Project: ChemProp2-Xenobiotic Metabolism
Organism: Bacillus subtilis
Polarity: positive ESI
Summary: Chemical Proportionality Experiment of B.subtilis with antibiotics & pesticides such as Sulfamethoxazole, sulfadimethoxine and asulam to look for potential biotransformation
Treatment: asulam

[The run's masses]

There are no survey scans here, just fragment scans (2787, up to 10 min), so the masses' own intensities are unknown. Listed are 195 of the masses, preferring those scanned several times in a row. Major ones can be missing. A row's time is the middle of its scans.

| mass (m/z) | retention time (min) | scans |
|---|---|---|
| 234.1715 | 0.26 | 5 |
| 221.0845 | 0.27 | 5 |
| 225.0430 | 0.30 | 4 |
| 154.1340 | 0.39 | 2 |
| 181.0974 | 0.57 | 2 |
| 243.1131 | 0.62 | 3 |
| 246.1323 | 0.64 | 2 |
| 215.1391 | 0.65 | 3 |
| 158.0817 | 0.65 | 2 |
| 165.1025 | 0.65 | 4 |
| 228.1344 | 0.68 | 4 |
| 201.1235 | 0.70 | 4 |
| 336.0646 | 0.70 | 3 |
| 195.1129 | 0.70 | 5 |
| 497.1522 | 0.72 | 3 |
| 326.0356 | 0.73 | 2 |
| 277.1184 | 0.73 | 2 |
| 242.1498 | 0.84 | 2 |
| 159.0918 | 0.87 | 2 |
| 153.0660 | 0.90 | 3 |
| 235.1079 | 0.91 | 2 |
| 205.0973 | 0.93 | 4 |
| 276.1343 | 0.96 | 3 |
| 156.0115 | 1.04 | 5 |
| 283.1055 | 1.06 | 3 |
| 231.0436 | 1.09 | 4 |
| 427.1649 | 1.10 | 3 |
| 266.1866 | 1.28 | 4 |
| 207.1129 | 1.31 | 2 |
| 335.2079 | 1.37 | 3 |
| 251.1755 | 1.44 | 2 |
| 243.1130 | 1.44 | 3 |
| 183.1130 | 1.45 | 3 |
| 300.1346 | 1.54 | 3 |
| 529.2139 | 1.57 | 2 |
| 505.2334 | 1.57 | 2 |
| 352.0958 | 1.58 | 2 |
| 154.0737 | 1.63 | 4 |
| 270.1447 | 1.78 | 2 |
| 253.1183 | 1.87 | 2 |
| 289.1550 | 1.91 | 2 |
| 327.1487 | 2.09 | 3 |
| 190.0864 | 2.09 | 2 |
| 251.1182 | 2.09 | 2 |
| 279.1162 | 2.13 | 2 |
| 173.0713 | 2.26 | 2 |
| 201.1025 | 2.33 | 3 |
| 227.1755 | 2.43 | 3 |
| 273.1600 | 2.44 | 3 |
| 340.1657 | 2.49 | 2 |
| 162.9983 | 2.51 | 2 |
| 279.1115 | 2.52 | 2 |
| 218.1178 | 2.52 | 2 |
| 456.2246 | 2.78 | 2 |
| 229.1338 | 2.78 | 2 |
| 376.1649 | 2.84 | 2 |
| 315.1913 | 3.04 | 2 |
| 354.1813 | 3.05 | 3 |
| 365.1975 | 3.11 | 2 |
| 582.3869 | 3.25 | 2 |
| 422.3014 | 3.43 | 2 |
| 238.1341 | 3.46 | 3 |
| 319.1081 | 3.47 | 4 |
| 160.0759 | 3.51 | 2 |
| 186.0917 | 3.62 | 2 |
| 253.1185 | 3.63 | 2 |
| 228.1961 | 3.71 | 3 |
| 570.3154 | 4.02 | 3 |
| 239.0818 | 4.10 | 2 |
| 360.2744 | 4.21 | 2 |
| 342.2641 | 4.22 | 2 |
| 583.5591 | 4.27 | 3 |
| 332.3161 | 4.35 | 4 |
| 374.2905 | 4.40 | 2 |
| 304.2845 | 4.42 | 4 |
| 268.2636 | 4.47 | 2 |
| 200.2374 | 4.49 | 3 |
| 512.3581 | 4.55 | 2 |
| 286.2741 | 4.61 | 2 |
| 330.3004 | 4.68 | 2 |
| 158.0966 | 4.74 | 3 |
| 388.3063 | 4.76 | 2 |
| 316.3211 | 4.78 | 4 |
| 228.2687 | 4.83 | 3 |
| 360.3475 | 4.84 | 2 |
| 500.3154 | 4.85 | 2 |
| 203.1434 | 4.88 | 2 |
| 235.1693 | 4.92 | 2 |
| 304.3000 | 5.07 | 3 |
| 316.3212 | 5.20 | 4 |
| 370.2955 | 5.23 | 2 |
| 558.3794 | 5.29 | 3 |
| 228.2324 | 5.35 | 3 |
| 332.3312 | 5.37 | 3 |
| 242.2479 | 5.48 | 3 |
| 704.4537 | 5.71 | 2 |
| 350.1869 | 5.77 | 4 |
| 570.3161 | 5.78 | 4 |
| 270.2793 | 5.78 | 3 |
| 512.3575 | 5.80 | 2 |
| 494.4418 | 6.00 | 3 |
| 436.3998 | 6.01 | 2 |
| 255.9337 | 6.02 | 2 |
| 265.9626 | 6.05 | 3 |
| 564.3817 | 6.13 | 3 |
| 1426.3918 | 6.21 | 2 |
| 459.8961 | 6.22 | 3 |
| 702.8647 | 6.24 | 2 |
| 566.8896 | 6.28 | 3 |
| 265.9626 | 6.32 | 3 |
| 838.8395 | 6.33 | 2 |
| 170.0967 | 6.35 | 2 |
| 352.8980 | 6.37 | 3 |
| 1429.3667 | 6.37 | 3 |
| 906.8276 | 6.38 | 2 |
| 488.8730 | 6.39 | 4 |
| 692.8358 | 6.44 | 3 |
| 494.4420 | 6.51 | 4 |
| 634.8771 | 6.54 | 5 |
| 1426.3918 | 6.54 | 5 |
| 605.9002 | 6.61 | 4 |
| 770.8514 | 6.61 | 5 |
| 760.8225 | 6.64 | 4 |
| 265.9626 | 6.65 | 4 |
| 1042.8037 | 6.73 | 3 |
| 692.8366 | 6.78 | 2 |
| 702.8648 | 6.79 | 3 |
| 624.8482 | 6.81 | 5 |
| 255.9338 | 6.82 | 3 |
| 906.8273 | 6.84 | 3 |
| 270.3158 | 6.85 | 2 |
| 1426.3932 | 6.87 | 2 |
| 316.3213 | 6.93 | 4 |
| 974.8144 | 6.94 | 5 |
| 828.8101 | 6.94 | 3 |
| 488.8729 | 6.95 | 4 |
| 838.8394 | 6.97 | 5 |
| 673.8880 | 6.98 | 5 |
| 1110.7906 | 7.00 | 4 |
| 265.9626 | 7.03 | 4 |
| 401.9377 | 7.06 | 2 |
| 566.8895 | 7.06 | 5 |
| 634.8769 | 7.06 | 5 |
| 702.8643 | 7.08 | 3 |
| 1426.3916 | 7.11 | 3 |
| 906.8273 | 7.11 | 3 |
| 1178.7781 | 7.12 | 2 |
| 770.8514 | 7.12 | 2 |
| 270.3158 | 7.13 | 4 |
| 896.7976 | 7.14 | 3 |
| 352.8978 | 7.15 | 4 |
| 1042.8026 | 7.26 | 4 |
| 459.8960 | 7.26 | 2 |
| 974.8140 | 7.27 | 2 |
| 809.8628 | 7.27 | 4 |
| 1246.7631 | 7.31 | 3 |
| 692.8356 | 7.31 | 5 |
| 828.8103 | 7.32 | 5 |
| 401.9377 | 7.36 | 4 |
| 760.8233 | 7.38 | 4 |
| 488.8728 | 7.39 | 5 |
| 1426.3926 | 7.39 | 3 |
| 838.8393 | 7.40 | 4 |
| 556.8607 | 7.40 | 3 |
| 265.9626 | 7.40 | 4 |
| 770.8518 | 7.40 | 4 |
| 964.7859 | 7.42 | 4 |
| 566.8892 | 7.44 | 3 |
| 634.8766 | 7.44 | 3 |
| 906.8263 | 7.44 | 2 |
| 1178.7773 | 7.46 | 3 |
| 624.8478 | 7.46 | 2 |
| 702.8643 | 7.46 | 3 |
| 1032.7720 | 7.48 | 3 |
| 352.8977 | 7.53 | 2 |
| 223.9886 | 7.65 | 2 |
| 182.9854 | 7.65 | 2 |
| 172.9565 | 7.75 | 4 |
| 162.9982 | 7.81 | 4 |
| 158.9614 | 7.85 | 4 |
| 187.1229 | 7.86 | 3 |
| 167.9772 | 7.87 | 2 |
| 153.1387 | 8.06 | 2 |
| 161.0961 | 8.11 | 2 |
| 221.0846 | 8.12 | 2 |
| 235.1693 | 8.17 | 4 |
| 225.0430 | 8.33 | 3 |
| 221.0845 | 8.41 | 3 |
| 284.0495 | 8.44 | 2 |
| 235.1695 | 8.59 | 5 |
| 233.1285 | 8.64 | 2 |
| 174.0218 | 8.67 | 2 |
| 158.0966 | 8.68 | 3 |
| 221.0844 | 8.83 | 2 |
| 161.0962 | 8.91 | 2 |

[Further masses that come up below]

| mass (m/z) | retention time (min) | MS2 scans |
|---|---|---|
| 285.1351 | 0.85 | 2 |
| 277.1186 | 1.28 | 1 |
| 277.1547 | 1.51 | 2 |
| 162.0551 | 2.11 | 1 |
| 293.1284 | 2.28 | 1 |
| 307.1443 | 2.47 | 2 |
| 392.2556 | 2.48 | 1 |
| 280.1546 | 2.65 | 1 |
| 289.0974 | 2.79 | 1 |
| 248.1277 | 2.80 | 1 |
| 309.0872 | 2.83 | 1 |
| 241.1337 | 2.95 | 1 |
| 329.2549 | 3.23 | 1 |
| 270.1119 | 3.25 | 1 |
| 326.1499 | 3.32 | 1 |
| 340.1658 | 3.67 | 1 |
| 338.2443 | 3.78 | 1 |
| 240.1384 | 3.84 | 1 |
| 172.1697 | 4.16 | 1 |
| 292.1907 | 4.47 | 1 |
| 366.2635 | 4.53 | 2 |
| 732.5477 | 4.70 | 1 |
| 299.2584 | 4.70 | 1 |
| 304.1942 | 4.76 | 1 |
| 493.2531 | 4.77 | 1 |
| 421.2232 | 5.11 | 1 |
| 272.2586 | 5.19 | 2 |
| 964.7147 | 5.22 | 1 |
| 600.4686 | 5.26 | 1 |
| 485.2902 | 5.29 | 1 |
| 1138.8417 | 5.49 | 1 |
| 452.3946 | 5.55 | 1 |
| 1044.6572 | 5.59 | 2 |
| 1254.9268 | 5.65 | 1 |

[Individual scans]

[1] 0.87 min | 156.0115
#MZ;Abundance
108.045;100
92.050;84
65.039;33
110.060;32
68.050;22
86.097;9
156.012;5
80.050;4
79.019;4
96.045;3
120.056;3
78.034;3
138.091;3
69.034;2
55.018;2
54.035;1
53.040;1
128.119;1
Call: Sulfanilic acid, Nc1ccc(S(=O)(=O)O)cc1; C6H7NO3S, [M+H-H2O]+. No standard was run. Estimated probability 0.99.
Peak assignments:
  156.012 = C6H6NO2S+ (precursor)
  108.045 = C6H6NO+ (OS lost)
  92.050 = C6H6N+ from *c1ccc(N)cc1
  68.050 = C4H6N+ (C2O2S lost)
  65.039 = C5H5+ (CHNO2S lost)
Ranked candidates for C6H7NO3S [M+H-H2O]+:
  Sulfanilic acid, Nc1ccc(S(=O)(=O)O)cc1: 99%
  other: 1%

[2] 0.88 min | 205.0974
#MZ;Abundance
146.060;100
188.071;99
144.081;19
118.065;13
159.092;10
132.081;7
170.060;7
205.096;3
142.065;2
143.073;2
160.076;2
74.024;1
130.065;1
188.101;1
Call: C11H12N2O2, seen as [M+H]+. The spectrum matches Tryptophan, NC(Cc1c[nH]c2ccccc12)C(=O)O (MSI level 2). Could also be O=C(O)CNCc1c[nH]c2ccccc12.
Peak assignments:
  205.096 = C11H13N2O2+ (precursor)
  188.071 = C11H10NO2+ (NH3 lost)
  170.060 = C11H8NO+ (H2O + NH3 lost)
  160.076 = C10H10NO+ (CH3NO lost)
  159.092 = C10H11N2+ (CH2O2 lost)
  146.060 = C9H8NO+ (C2H5NO lost)
  144.081 = C10H10N+ (CH3NO2 lost)
  142.065 = C10H8N+ (CH5NO2 lost)
  132.081 = C9H10N+ (C2H3NO2 lost)
  130.065 = C9H8N+ (C2H5NO2 lost)
  118.065 = C8H8N+ (C3H5NO2 lost)
  74.024 = C2H4NO2+

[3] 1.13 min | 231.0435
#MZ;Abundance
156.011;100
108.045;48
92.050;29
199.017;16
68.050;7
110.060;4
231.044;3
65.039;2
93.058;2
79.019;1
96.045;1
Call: C8H10N2O4S, seen as [M+H]+. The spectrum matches Asulam, N(C(=O)OC)S(=O)(=O)c1ccc(N)cc1 (MSI level 2).
Peak assignments:
  231.044 = C8H11N2O4S+ (precursor)
  156.011 = C6H6NO2S+ from *S(=O)(=O)c1ccc(N)cc1
  110.060 = C6H8NO+
  108.045 = C6H6NO+
  96.045 = C5H6NO+
  92.050 = C6H6N+ from *c1ccc(N)cc1
  79.019 = C5H3O+
  68.050 = C4H6N+
  65.039 = C5H5+

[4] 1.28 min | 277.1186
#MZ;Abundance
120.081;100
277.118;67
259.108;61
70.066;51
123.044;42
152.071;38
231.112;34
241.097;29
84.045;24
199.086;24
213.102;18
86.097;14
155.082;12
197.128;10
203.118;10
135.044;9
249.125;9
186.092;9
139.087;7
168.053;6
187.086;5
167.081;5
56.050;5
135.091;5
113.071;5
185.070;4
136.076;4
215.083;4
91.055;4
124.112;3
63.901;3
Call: [M+H]+ of C14H16N2O4; a weak lead is JS-3, O=C1NC(Cc2ccc(O)c(O)c2)C(=O)N2CCCC12 or something close to it. Estimated probability 0.51.
Peak assignments:
  277.118 = C14H17N2O4+ (precursor)
  259.108 = C14H15N2O3+ (H2O lost)
  241.097 = C14H13N2O2+ (2 H2O lost)
  231.112 = C13H15N2O2+ (CH2O2 lost)
  215.083 = C12H11N2O2+ (C2H6O2 lost)
  213.102 = C13H13N2O+ (CH2O2 + H2O lost)
  203.118 = C12H15N2O+ (C2H2O3 lost)
  199.086 = C12H11N2O+ (C2H6O3 lost)
  187.086 = C11H11N2O+ (C3H6O3 lost)
  186.092 = C12H12NO+ (C2H5NO3 lost)
  167.081 = C8H11N2O2+
  155.082 = C7H11N2O2+
  152.071 = C8H10NO2+
  139.087 = C7H11N2O+
  136.076 = C8H10NO+
  135.091 = C8H11N2+
  135.044 = C8H7O2+
  123.044 = C7H7O2+
  120.081 = C8H10N+
  113.071 = C5H9N2O+
  86.097 = C5H12N+
  84.045 = C4H6NO+
  70.066 = C4H8N+
  56.050 = C3H6N+
Ranked candidates for C14H16N2O4 [M+H]+:
  JS-3, O=C1NC(Cc2ccc(O)c(O)c2)C(=O)N2CCCC12: 29%
  other: 71%

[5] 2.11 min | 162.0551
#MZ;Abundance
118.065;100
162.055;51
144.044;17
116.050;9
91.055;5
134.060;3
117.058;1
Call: [M+H]+, C9H7NO2, C(=O)(O)c1c[nH]c2ccccc12, Indole-3-carboxylic acid [level 2].
Peak assignments:
  162.055 = C9H8NO2+ (precursor)
  144.044 = C9H6NO+ (H2O lost)
  134.060 = C8H8NO+ (CO lost)
  118.065 = C8H8N+ (CO2 lost)
  116.050 = C8H6N+ (CH2O2 lost)
  91.055 = C7H7+ (C2HNO2 lost)

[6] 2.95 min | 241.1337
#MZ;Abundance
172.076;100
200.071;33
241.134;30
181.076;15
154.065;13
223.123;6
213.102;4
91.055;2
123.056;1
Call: [M+H]+ of C15H16N2O; best candidate, uncertain: 5-phenyl-N-propylpyridine-2-carboxamide, CCCNC(=O)c1ccc(-c2ccccc2)cn1. Estimated probability 0.66. Class: Pyridines and derivatives.
Peak assignments:
  241.134 = C15H17N2O+ (precursor)
  223.123 = C15H15N2+ (H2O lost)
  181.076 = C12H9N2+ (C3H8O lost)
  172.076 = C11H10NO+ (C4H7N lost)
  154.065 = C11H8N+ (C4H9NO lost)
Ranked candidates for C15H16N2O [M+H]+:
  5-phenyl-N-propylpyridine-2-carboxamide, CCCNC(=O)c1ccc(-c2ccccc2)cn1: 66%
  other: 34%

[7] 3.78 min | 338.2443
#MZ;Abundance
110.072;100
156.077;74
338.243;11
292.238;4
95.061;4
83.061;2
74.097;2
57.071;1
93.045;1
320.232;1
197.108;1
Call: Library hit: CCCCCCCCCCCC(=O)NC(Cc1c[nH]cn1)C(=O)O; C18H31N3O3; [M+H]+. The isomer His-C12:0 fits about as well.
Peak assignments:
  338.243 = C18H32N3O3+ (precursor)
  156.077 = C6H10N3O2+
  110.072 = C5H8N3+
  95.061 = C5H7N2+
  93.045 = C5H5N2+
  83.061 = C4H7N2+
  57.071 = C4H9+

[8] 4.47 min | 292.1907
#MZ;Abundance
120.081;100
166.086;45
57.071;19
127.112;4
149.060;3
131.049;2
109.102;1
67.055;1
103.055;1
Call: C17H25NO3, seen as [M+H]+. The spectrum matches Phe-C8:0, CCCCCCCC(=O)NC(Cc1ccccc1)C(=O)O (MSI level 2).
Peak assignments:
  166.086 = C9H12NO2+ from *NC(Cc1ccccc1)C(=O)O
  149.060 = C9H9O2+ from *C(Cc1ccccc1)C(=O)O
  131.049 = C9H7O+
  127.112 = C8H15O+ from *C(=O)CCCCCCC
  120.081 = C8H10N+ phenylalanine immonium
  109.102 = C8H13+
  103.055 = C8H7+
  57.071 = C4H9+ from *CCCC

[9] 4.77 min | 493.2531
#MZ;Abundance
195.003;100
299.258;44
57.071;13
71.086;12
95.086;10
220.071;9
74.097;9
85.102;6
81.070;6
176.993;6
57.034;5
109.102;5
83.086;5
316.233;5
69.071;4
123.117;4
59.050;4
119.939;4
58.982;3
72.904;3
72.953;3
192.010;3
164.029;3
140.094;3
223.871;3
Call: Probably LPG 15:0, C21H43O9P, as [M+Na]+. Estimated probability 0.90.
Peak assignments:
  299.258 = C18H35O3+
  195.003 = C3H9NaO6P+
  176.993 = C3H7NaO5P+
  123.117 = C9H15+
  109.102 = C8H13+
  95.086 = C7H11+
  85.102 = C6H13+
  83.086 = C6H11+
  81.070 = C6H9+
  71.086 = C5H11+
  69.071 = C5H9+
  57.071 = C4H9+
  57.034 = C3H5O+

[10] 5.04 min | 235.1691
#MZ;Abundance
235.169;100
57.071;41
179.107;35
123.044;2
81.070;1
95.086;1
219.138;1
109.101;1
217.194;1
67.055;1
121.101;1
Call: [M+H]+ of C15H22O2; a weak lead is 3,5-Ditert-butyl-4-hydroxybenzaldehyde, CC(C)(C)c1cc(C=O)cc(C(C)(C)C)c1O or something close to it. Estimated probability 0.59.
Peak assignments:
  235.169 = C15H23O2+ (precursor)
  179.107 = C11H15O2+ (C4H8 lost)
  123.044 = C7H7O2+
  57.071 = C4H9+
Ranked candidates for C15H22O2 [M+H]+:
  3,5-Ditert-butyl-4-hydroxybenzaldehyde, CC(C)(C)c1cc(C=O)cc(C(C)(C)C)c1O: 44%
  3,5-Di-tert-butylsalicylaldehyde, CC(C)(C)c1cc(C=O)c(O)c(C(C)(C)C)c1: 6%
  other: 50%

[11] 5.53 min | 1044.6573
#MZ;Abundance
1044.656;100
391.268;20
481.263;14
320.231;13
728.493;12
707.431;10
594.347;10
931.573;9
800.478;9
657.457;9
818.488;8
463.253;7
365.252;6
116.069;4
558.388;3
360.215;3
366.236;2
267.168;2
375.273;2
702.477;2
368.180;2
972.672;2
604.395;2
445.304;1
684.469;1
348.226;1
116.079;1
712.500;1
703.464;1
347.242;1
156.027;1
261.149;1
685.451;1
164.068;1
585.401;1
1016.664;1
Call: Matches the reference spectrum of Surfactin B. Formula C52H91N7O13, ion [M+Na]+, structure CC(C)CCCCCCCCC1CC(=O)NC(CCC(=O)O)C(=O)NC(CC(C)C)C(=O)NC(CC(C)C)C(=O)NC(C(C)C)C(=O)NC(CC(=O)O)C(=O)NC(CC(C)C)C(=O)NC(CC(C)C)C(=O)O1. The spectrum does not place double bonds or branches.
Peak assignments:
  1044.656 = C52H91N7NaO13+ (precursor)
  931.573 = C46H80N6NaO12+
  368.180 = C15H27N3NaO6+
  347.242 = C17H32N4NaO2+

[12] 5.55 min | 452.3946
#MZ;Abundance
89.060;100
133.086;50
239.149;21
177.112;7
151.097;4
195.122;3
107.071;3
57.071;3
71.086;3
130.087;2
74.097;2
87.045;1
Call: Likely CCCCCCCCCCCCCCOCCOCCOCCOCCOCCO or a close isomer (C24H50O6, [M+NH4]+). Estimated probability 0.75.
Peak assignments:
  239.149 = C10H23O6+

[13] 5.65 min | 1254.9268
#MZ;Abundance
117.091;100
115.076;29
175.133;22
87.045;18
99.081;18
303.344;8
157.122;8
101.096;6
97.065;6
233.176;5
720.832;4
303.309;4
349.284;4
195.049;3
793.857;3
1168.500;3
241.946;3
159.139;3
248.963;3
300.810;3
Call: [M+NH4]+ of C63H128O22, probably CC(O)COC(C)COC(C)COC(C)COC(C)COC(C)COC(C)COC(C)COC(C)COC(C)COC(C)COC(C)COC(C)COC(C)COC(C)COC(C)COC(C)COC(C)COC(C)COC(C)COC(C)CO. Estimated probability 0.76.
Peak assignments:
  233.176 = C12H25O4+
  175.133 = C9H19O3+
  157.122 = C9H17O2+
  117.091 = C6H13O2+
  115.076 = C6H11O2+
  101.096 = C6H13O+
  99.081 = C6H11O+
  97.065 = C6H9O+
  87.045 = C4H7O2+
Ranked candidates for C63H128O22 [M+NH4]+:
  CC(O)COC(C)COC(C)COC(C)COC(C)COC(C)COC(C)COC(C)COC(C)COC(C)COC(C)COC(C)COC(C)COC(C)COC(C)COC(C)COC(C)COC(C)COC(C)COC(C)COC(C)CO: 76%
  other: 24%

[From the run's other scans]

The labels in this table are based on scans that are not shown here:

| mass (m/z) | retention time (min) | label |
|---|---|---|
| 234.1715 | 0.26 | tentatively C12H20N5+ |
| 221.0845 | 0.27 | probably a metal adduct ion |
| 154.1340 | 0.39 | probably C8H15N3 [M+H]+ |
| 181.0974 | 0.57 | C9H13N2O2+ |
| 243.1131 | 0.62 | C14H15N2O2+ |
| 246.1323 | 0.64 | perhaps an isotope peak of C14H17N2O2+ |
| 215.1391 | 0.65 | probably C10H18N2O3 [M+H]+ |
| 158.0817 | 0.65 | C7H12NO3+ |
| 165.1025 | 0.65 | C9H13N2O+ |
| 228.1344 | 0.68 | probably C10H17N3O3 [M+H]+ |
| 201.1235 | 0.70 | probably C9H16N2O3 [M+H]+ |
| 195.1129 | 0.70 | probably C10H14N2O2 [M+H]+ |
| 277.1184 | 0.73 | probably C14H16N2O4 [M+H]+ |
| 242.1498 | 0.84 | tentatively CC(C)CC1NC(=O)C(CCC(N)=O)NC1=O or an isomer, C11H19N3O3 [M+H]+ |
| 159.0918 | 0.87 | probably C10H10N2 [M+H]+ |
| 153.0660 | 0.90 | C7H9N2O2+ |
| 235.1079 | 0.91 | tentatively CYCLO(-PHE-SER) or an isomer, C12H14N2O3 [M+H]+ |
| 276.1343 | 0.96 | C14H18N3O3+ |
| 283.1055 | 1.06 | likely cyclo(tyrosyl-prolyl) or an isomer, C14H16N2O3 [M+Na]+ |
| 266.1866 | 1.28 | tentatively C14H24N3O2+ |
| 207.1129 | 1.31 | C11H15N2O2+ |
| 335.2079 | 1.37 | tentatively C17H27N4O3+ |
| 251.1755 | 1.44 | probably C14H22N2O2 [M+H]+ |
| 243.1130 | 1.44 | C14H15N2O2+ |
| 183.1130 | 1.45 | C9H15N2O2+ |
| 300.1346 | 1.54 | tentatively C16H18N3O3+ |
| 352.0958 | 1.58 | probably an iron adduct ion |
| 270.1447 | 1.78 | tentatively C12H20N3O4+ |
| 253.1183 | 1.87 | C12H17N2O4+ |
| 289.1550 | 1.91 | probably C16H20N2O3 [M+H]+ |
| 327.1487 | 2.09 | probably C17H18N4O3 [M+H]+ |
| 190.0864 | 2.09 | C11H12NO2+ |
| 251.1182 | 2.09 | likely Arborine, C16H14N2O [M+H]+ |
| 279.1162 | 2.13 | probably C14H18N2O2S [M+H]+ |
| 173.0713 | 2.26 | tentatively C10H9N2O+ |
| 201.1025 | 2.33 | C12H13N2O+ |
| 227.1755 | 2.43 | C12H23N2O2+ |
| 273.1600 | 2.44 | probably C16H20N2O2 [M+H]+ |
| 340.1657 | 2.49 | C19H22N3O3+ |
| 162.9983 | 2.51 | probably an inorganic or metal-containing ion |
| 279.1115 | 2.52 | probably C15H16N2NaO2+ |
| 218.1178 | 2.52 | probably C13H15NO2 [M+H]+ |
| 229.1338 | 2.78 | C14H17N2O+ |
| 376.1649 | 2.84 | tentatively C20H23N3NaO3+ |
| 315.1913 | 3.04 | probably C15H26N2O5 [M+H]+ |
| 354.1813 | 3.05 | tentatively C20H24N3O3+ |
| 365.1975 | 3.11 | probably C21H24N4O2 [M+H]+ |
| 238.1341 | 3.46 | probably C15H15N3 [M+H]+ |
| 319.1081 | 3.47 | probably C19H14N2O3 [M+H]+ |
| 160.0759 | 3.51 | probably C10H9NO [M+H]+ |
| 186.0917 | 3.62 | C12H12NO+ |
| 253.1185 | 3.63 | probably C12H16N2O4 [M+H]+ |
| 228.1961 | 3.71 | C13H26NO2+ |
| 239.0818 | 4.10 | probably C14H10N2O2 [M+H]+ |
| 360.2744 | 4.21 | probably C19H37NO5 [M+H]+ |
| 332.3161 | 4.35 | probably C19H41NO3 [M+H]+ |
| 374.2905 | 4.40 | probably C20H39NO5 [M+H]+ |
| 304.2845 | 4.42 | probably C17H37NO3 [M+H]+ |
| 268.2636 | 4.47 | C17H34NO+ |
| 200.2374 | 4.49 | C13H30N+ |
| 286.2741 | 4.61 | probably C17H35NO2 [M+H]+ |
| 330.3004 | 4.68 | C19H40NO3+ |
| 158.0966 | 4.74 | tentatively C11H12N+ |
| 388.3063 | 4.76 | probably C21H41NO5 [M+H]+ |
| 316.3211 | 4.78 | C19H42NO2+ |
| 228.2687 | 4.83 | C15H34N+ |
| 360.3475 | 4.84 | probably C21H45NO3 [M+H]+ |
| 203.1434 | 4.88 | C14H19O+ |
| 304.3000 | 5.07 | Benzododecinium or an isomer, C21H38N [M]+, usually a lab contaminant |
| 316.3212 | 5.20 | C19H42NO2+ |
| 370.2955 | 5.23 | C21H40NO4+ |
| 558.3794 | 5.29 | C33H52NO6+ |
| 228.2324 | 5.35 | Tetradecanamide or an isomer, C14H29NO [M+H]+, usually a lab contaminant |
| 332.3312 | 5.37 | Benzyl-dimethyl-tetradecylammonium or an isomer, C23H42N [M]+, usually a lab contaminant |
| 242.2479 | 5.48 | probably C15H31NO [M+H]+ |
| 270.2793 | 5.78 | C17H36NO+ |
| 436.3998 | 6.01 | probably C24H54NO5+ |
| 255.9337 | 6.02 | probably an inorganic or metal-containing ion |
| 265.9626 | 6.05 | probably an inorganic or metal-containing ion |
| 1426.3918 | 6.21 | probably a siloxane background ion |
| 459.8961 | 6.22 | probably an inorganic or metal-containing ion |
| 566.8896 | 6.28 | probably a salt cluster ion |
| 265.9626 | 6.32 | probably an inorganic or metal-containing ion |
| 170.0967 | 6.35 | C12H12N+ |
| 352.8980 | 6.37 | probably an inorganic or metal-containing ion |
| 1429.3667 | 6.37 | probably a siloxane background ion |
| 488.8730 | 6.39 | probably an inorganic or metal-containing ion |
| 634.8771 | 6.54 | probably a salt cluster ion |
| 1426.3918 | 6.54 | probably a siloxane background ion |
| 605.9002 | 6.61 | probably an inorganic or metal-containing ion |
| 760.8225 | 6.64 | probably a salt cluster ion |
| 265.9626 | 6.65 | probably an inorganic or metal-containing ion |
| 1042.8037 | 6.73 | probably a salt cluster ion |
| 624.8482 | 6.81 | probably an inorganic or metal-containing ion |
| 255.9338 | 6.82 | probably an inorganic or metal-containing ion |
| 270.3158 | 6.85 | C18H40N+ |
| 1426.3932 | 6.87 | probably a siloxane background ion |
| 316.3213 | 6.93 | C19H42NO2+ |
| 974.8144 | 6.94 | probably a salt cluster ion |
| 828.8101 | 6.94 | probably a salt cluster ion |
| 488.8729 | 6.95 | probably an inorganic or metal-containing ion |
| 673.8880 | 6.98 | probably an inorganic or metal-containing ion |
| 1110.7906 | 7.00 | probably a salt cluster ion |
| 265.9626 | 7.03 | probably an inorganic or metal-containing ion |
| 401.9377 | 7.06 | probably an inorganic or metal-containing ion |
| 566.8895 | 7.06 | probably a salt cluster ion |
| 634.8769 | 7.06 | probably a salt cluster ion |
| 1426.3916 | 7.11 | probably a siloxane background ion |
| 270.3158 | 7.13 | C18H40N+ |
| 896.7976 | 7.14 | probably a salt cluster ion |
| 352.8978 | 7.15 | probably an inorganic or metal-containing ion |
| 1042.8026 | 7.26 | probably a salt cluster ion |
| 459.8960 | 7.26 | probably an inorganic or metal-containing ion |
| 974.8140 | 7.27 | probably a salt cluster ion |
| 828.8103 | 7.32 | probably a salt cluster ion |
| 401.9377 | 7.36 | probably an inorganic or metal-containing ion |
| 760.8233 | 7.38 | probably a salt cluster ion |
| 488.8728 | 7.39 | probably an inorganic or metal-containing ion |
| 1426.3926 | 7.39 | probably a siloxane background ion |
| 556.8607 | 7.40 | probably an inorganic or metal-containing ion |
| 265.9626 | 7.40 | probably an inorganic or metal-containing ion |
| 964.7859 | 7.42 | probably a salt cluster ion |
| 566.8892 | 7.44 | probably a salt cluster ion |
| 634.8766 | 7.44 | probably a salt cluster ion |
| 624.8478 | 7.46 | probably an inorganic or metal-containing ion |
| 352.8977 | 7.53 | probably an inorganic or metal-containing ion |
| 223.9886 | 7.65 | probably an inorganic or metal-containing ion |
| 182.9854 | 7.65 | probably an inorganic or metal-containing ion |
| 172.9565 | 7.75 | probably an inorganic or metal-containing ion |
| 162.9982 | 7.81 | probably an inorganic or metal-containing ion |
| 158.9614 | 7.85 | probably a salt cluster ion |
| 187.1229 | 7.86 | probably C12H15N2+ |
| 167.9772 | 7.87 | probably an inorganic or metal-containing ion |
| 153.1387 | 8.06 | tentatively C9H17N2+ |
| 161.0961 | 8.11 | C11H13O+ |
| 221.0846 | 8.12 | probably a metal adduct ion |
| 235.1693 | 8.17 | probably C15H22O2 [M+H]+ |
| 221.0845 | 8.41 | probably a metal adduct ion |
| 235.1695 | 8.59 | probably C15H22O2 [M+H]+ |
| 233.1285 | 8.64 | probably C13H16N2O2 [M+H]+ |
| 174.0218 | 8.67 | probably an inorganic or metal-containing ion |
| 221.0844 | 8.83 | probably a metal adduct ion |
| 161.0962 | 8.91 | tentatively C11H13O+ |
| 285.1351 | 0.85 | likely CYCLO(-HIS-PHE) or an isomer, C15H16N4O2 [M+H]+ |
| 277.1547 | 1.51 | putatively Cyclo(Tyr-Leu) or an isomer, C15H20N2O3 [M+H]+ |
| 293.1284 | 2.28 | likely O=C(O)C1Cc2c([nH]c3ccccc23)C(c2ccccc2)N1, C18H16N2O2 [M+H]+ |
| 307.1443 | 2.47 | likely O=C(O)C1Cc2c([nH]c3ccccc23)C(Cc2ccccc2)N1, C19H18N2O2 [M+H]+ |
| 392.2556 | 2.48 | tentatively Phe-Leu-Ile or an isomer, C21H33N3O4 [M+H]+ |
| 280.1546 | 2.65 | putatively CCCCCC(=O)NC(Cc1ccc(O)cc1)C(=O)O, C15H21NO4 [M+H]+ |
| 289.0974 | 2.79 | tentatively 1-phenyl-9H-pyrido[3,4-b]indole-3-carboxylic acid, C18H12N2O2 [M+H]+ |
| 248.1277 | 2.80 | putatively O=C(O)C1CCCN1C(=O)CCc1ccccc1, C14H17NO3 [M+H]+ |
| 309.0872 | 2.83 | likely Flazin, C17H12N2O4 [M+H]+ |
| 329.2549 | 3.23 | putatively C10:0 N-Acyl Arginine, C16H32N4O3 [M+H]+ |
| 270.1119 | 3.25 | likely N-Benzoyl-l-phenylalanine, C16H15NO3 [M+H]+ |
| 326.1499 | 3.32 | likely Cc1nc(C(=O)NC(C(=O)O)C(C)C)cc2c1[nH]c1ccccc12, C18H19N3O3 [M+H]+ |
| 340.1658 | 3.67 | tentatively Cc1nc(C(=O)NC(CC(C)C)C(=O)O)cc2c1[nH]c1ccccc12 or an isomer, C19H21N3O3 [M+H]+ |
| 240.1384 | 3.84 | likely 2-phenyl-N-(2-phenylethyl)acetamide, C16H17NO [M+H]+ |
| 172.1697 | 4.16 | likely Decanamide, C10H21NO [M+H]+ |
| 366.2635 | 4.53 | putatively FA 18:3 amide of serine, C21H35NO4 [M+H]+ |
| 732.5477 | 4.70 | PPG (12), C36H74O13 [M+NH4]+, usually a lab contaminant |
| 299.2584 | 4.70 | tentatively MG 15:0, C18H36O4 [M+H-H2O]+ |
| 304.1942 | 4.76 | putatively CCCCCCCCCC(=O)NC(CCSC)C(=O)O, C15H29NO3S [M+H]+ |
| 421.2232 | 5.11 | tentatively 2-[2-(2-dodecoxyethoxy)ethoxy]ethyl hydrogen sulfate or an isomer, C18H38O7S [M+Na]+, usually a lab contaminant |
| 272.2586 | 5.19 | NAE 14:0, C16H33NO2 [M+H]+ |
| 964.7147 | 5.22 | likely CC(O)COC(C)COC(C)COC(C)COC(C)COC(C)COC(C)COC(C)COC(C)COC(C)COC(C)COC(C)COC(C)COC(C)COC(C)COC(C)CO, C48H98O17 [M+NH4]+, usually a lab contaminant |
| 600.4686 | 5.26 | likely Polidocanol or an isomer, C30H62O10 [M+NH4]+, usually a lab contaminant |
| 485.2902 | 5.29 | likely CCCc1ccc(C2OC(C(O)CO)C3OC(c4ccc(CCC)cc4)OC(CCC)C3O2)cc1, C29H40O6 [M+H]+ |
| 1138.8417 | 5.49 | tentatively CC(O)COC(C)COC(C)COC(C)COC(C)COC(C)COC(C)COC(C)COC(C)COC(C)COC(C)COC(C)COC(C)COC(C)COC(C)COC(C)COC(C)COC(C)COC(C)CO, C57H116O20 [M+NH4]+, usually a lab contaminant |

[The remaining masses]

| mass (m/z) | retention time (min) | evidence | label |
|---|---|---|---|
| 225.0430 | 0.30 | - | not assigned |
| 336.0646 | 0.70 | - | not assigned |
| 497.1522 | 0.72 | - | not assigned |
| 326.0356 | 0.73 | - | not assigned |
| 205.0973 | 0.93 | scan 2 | putatively Tryptophan or an isomer, C11H12N2O2 [M+H]+ |
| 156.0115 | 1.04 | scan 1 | Sulfanilic acid, C6H7NO3S [M+H-H2O]+, usually a lab contaminant |
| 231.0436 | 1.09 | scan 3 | putatively Asulam, C8H10N2O4S [M+H]+ |
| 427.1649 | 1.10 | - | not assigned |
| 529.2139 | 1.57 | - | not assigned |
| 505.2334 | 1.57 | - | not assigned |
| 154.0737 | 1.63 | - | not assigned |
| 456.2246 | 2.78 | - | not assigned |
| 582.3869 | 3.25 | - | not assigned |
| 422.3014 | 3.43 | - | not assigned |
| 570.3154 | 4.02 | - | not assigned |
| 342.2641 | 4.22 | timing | probably [M+H-H2O]+ of the molecule that gives 360.2744 (C19H37NO5) |
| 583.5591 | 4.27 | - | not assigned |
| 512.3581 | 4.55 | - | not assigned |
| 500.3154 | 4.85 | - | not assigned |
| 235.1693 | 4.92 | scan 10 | tentatively 3,5-Ditert-butyl-4-hydroxybenzaldehyde or an isomer, C15H22O2 [M+H]+, usually a lab contaminant |
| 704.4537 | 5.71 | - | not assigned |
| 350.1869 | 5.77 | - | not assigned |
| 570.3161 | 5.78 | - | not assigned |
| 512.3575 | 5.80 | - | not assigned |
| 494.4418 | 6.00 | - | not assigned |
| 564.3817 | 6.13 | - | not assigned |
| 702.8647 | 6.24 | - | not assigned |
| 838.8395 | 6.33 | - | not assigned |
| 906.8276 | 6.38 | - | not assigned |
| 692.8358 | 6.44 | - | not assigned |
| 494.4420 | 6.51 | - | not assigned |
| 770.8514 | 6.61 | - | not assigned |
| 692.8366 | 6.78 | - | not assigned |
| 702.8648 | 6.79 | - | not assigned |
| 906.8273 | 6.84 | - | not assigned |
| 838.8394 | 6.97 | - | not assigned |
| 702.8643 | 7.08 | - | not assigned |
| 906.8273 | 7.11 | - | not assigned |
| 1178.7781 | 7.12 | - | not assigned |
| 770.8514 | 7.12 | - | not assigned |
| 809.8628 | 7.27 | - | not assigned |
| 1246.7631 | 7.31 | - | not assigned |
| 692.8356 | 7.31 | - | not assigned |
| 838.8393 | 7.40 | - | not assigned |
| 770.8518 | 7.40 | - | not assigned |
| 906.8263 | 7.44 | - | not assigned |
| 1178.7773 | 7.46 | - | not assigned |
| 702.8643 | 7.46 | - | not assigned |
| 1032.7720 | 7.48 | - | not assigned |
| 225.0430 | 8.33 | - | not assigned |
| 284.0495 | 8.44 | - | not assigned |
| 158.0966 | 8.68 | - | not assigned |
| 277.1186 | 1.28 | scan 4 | tentatively JS-3 or an isomer, C14H16N2O4 [M+H]+ |
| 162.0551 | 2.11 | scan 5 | putatively Indole-3-carboxylic acid, C9H7NO2 [M+H]+ |
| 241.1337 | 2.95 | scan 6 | tentatively 5-phenyl-N-propylpyridine-2-carboxamide, C15H16N2O [M+H]+ |
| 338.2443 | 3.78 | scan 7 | putatively CCCCCCCCCCCC(=O)NC(Cc1c[nH]cn1)C(=O)O or an isomer, C18H31N3O3 [M+H]+ |
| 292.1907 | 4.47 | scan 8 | putatively Phe-C8:0, C17H25NO3 [M+H]+ |
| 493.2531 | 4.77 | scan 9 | likely LPG 15:0, C21H43O9P [M+Na]+ |
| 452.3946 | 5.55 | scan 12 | likely CCCCCCCCCCCCCCOCCOCCOCCOCCOCCO or an isomer, C24H50O6 [M+NH4]+, usually a lab contaminant |
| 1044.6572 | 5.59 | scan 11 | putatively Surfactin B or an isomer, C52H91N7O13 [M+Na]+ |
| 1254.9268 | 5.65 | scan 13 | likely CC(O)COC(C)COC(C)COC(C)COC(C)COC(C)COC(C)COC(C)COC(C)COC(C)COC(C)COC(C)COC(C)COC(C)COC(C)COC(C)COC(C)COC(C)COC(C)COC(C)COC(C)CO, C63H128O22 [M+NH4]+, usually a lab contaminant |

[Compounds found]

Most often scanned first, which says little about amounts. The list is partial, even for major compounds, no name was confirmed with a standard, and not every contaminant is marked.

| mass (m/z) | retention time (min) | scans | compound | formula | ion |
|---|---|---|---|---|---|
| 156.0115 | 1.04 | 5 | Sulfanilic acid, usually a lab contaminant | C6H7NO3S | [M+H-H2O]+ |
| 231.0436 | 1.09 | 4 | putatively Asulam | C8H10N2O4S | [M+H]+ |
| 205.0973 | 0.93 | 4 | putatively Tryptophan or an isomer | C11H12N2O2 | [M+H]+ |
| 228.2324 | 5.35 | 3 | Tetradecanamide or an isomer, usually a lab contaminant | C14H29NO | [M+H]+ |
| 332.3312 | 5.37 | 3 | Benzyl-dimethyl-tetradecylammonium or an isomer, usually a lab contaminant | C23H42N | [M]+ |
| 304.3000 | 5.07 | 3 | Benzododecinium or an isomer, usually a lab contaminant | C21H38N | [M]+ |
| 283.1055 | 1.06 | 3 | likely cyclo(tyrosyl-prolyl) or an isomer | C14H16N2O3 | [M+Na]+ |
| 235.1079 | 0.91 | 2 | tentatively CYCLO(-PHE-SER) or an isomer | C12H14N2O3 | [M+H]+ |
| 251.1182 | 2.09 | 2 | likely Arborine | C16H14N2O | [M+H]+ |
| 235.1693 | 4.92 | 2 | tentatively 3,5-Ditert-butyl-4-hydroxybenzaldehyde or an isomer, usually a lab contaminant | C15H22O2 | [M+H]+ |
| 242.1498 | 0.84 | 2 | tentatively CC(C)CC1NC(=O)C(CCC(N)=O)NC1=O or an isomer | C11H19N3O3 | [M+H]+ |
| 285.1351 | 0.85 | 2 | likely CYCLO(-HIS-PHE) or an isomer | C15H16N4O2 | [M+H]+ |
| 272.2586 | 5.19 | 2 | NAE 14:0 | C16H33NO2 | [M+H]+ |
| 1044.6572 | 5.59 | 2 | putatively Surfactin B or an isomer | C52H91N7O13 | [M+Na]+ |
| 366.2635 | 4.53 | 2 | putatively FA 18:3 amide of serine | C21H35NO4 | [M+H]+ |
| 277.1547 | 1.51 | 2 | putatively Cyclo(Tyr-Leu) or an isomer | C15H20N2O3 | [M+H]+ |
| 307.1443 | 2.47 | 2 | likely O=C(O)C1Cc2c([nH]c3ccccc23)C(Cc2ccccc2)N1 | C19H18N2O2 | [M+H]+ |
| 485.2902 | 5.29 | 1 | likely CCCc1ccc(C2OC(C(O)CO)C3OC(c4ccc(CCC)cc4)OC(CCC)C3O2)cc1 | C29H40O6 | [M+H]+ |
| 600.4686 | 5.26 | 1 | likely Polidocanol or an isomer, usually a lab contaminant | C30H62O10 | [M+NH4]+ |
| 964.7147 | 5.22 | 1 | likely CC(O)COC(C)COC(C)COC(C)COC(C)COC(C)COC(C)COC(C)COC(C)COC(C)COC(C)COC(C)COC(C)COC(C)COC(C)COC(C)CO, usually a lab contaminant | C48H98O17 | [M+NH4]+ |
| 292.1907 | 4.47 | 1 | putatively Phe-C8:0 | C17H25NO3 | [M+H]+ |
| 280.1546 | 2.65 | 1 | putatively CCCCCC(=O)NC(Cc1ccc(O)cc1)C(=O)O | C15H21NO4 | [M+H]+ |
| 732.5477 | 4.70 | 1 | PPG (12), usually a lab contaminant | C36H74O13 | [M+NH4]+ |
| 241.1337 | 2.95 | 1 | tentatively 5-phenyl-N-propylpyridine-2-carboxamide | C15H16N2O | [M+H]+ |
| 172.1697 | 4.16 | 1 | likely Decanamide | C10H21NO | [M+H]+ |
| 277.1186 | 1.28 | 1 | tentatively JS-3 or an isomer | C14H16N2O4 | [M+H]+ |
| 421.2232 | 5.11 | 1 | tentatively 2-[2-(2-dodecoxyethoxy)ethoxy]ethyl hydrogen sulfate or an isomer, usually a lab contaminant | C18H38O7S | [M+Na]+ |
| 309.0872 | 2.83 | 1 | likely Flazin | C17H12N2O4 | [M+H]+ |
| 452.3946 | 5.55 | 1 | likely CCCCCCCCCCCCCCOCCOCCOCCOCCOCCO or an isomer, usually a lab contaminant | C24H50O6 | [M+NH4]+ |
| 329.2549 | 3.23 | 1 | putatively C10:0 N-Acyl Arginine | C16H32N4O3 | [M+H]+ |
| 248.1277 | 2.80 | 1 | putatively O=C(O)C1CCCN1C(=O)CCc1ccccc1 | C14H17NO3 | [M+H]+ |
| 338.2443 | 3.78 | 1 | putatively CCCCCCCCCCCC(=O)NC(Cc1c[nH]cn1)C(=O)O or an isomer | C18H31N3O3 | [M+H]+ |
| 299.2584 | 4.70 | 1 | tentatively MG 15:0 | C18H36O4 | [M+H-H2O]+ |
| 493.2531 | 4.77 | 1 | likely LPG 15:0 | C21H43O9P | [M+Na]+ |
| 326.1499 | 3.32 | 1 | likely Cc1nc(C(=O)NC(C(=O)O)C(C)C)cc2c1[nH]c1ccccc12 | C18H19N3O3 | [M+H]+ |
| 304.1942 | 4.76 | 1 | putatively CCCCCCCCCC(=O)NC(CCSC)C(=O)O | C15H29NO3S | [M+H]+ |
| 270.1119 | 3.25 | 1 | likely N-Benzoyl-l-phenylalanine | C16H15NO3 | [M+H]+ |
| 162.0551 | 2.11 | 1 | putatively Indole-3-carboxylic acid | C9H7NO2 | [M+H]+ |
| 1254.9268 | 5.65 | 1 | likely CC(O)COC(C)COC(C)COC(C)COC(C)COC(C)COC(C)COC(C)COC(C)COC(C)COC(C)COC(C)COC(C)COC(C)COC(C)COC(C)COC(C)COC(C)COC(C)COC(C)COC(C)CO, usually a lab contaminant | C63H128O22 | [M+NH4]+ |
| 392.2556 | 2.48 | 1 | tentatively Phe-Leu-Ile or an isomer | C21H33N3O4 | [M+H]+ |
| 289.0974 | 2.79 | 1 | tentatively 1-phenyl-9H-pyrido[3,4-b]indole-3-carboxylic acid | C18H12N2O2 | [M+H]+ |
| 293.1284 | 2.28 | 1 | likely O=C(O)C1Cc2c([nH]c3ccccc23)C(c2ccccc2)N1 | C18H16N2O2 | [M+H]+ |
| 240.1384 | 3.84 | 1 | likely 2-phenyl-N-(2-phenylethyl)acetamide | C16H17NO | [M+H]+ |
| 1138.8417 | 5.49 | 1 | tentatively CC(O)COC(C)COC(C)COC(C)COC(C)COC(C)COC(C)COC(C)COC(C)COC(C)COC(C)COC(C)COC(C)COC(C)COC(C)COC(C)COC(C)COC(C)COC(C)CO, usually a lab contaminant | C57H116O20 | [M+NH4]+ |
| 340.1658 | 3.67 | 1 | tentatively Cc1nc(C(=O)NC(CC(C)C)C(=O)O)cc2c1[nH]c1ccccc12 or an isomer | C19H21N3O3 | [M+H]+ |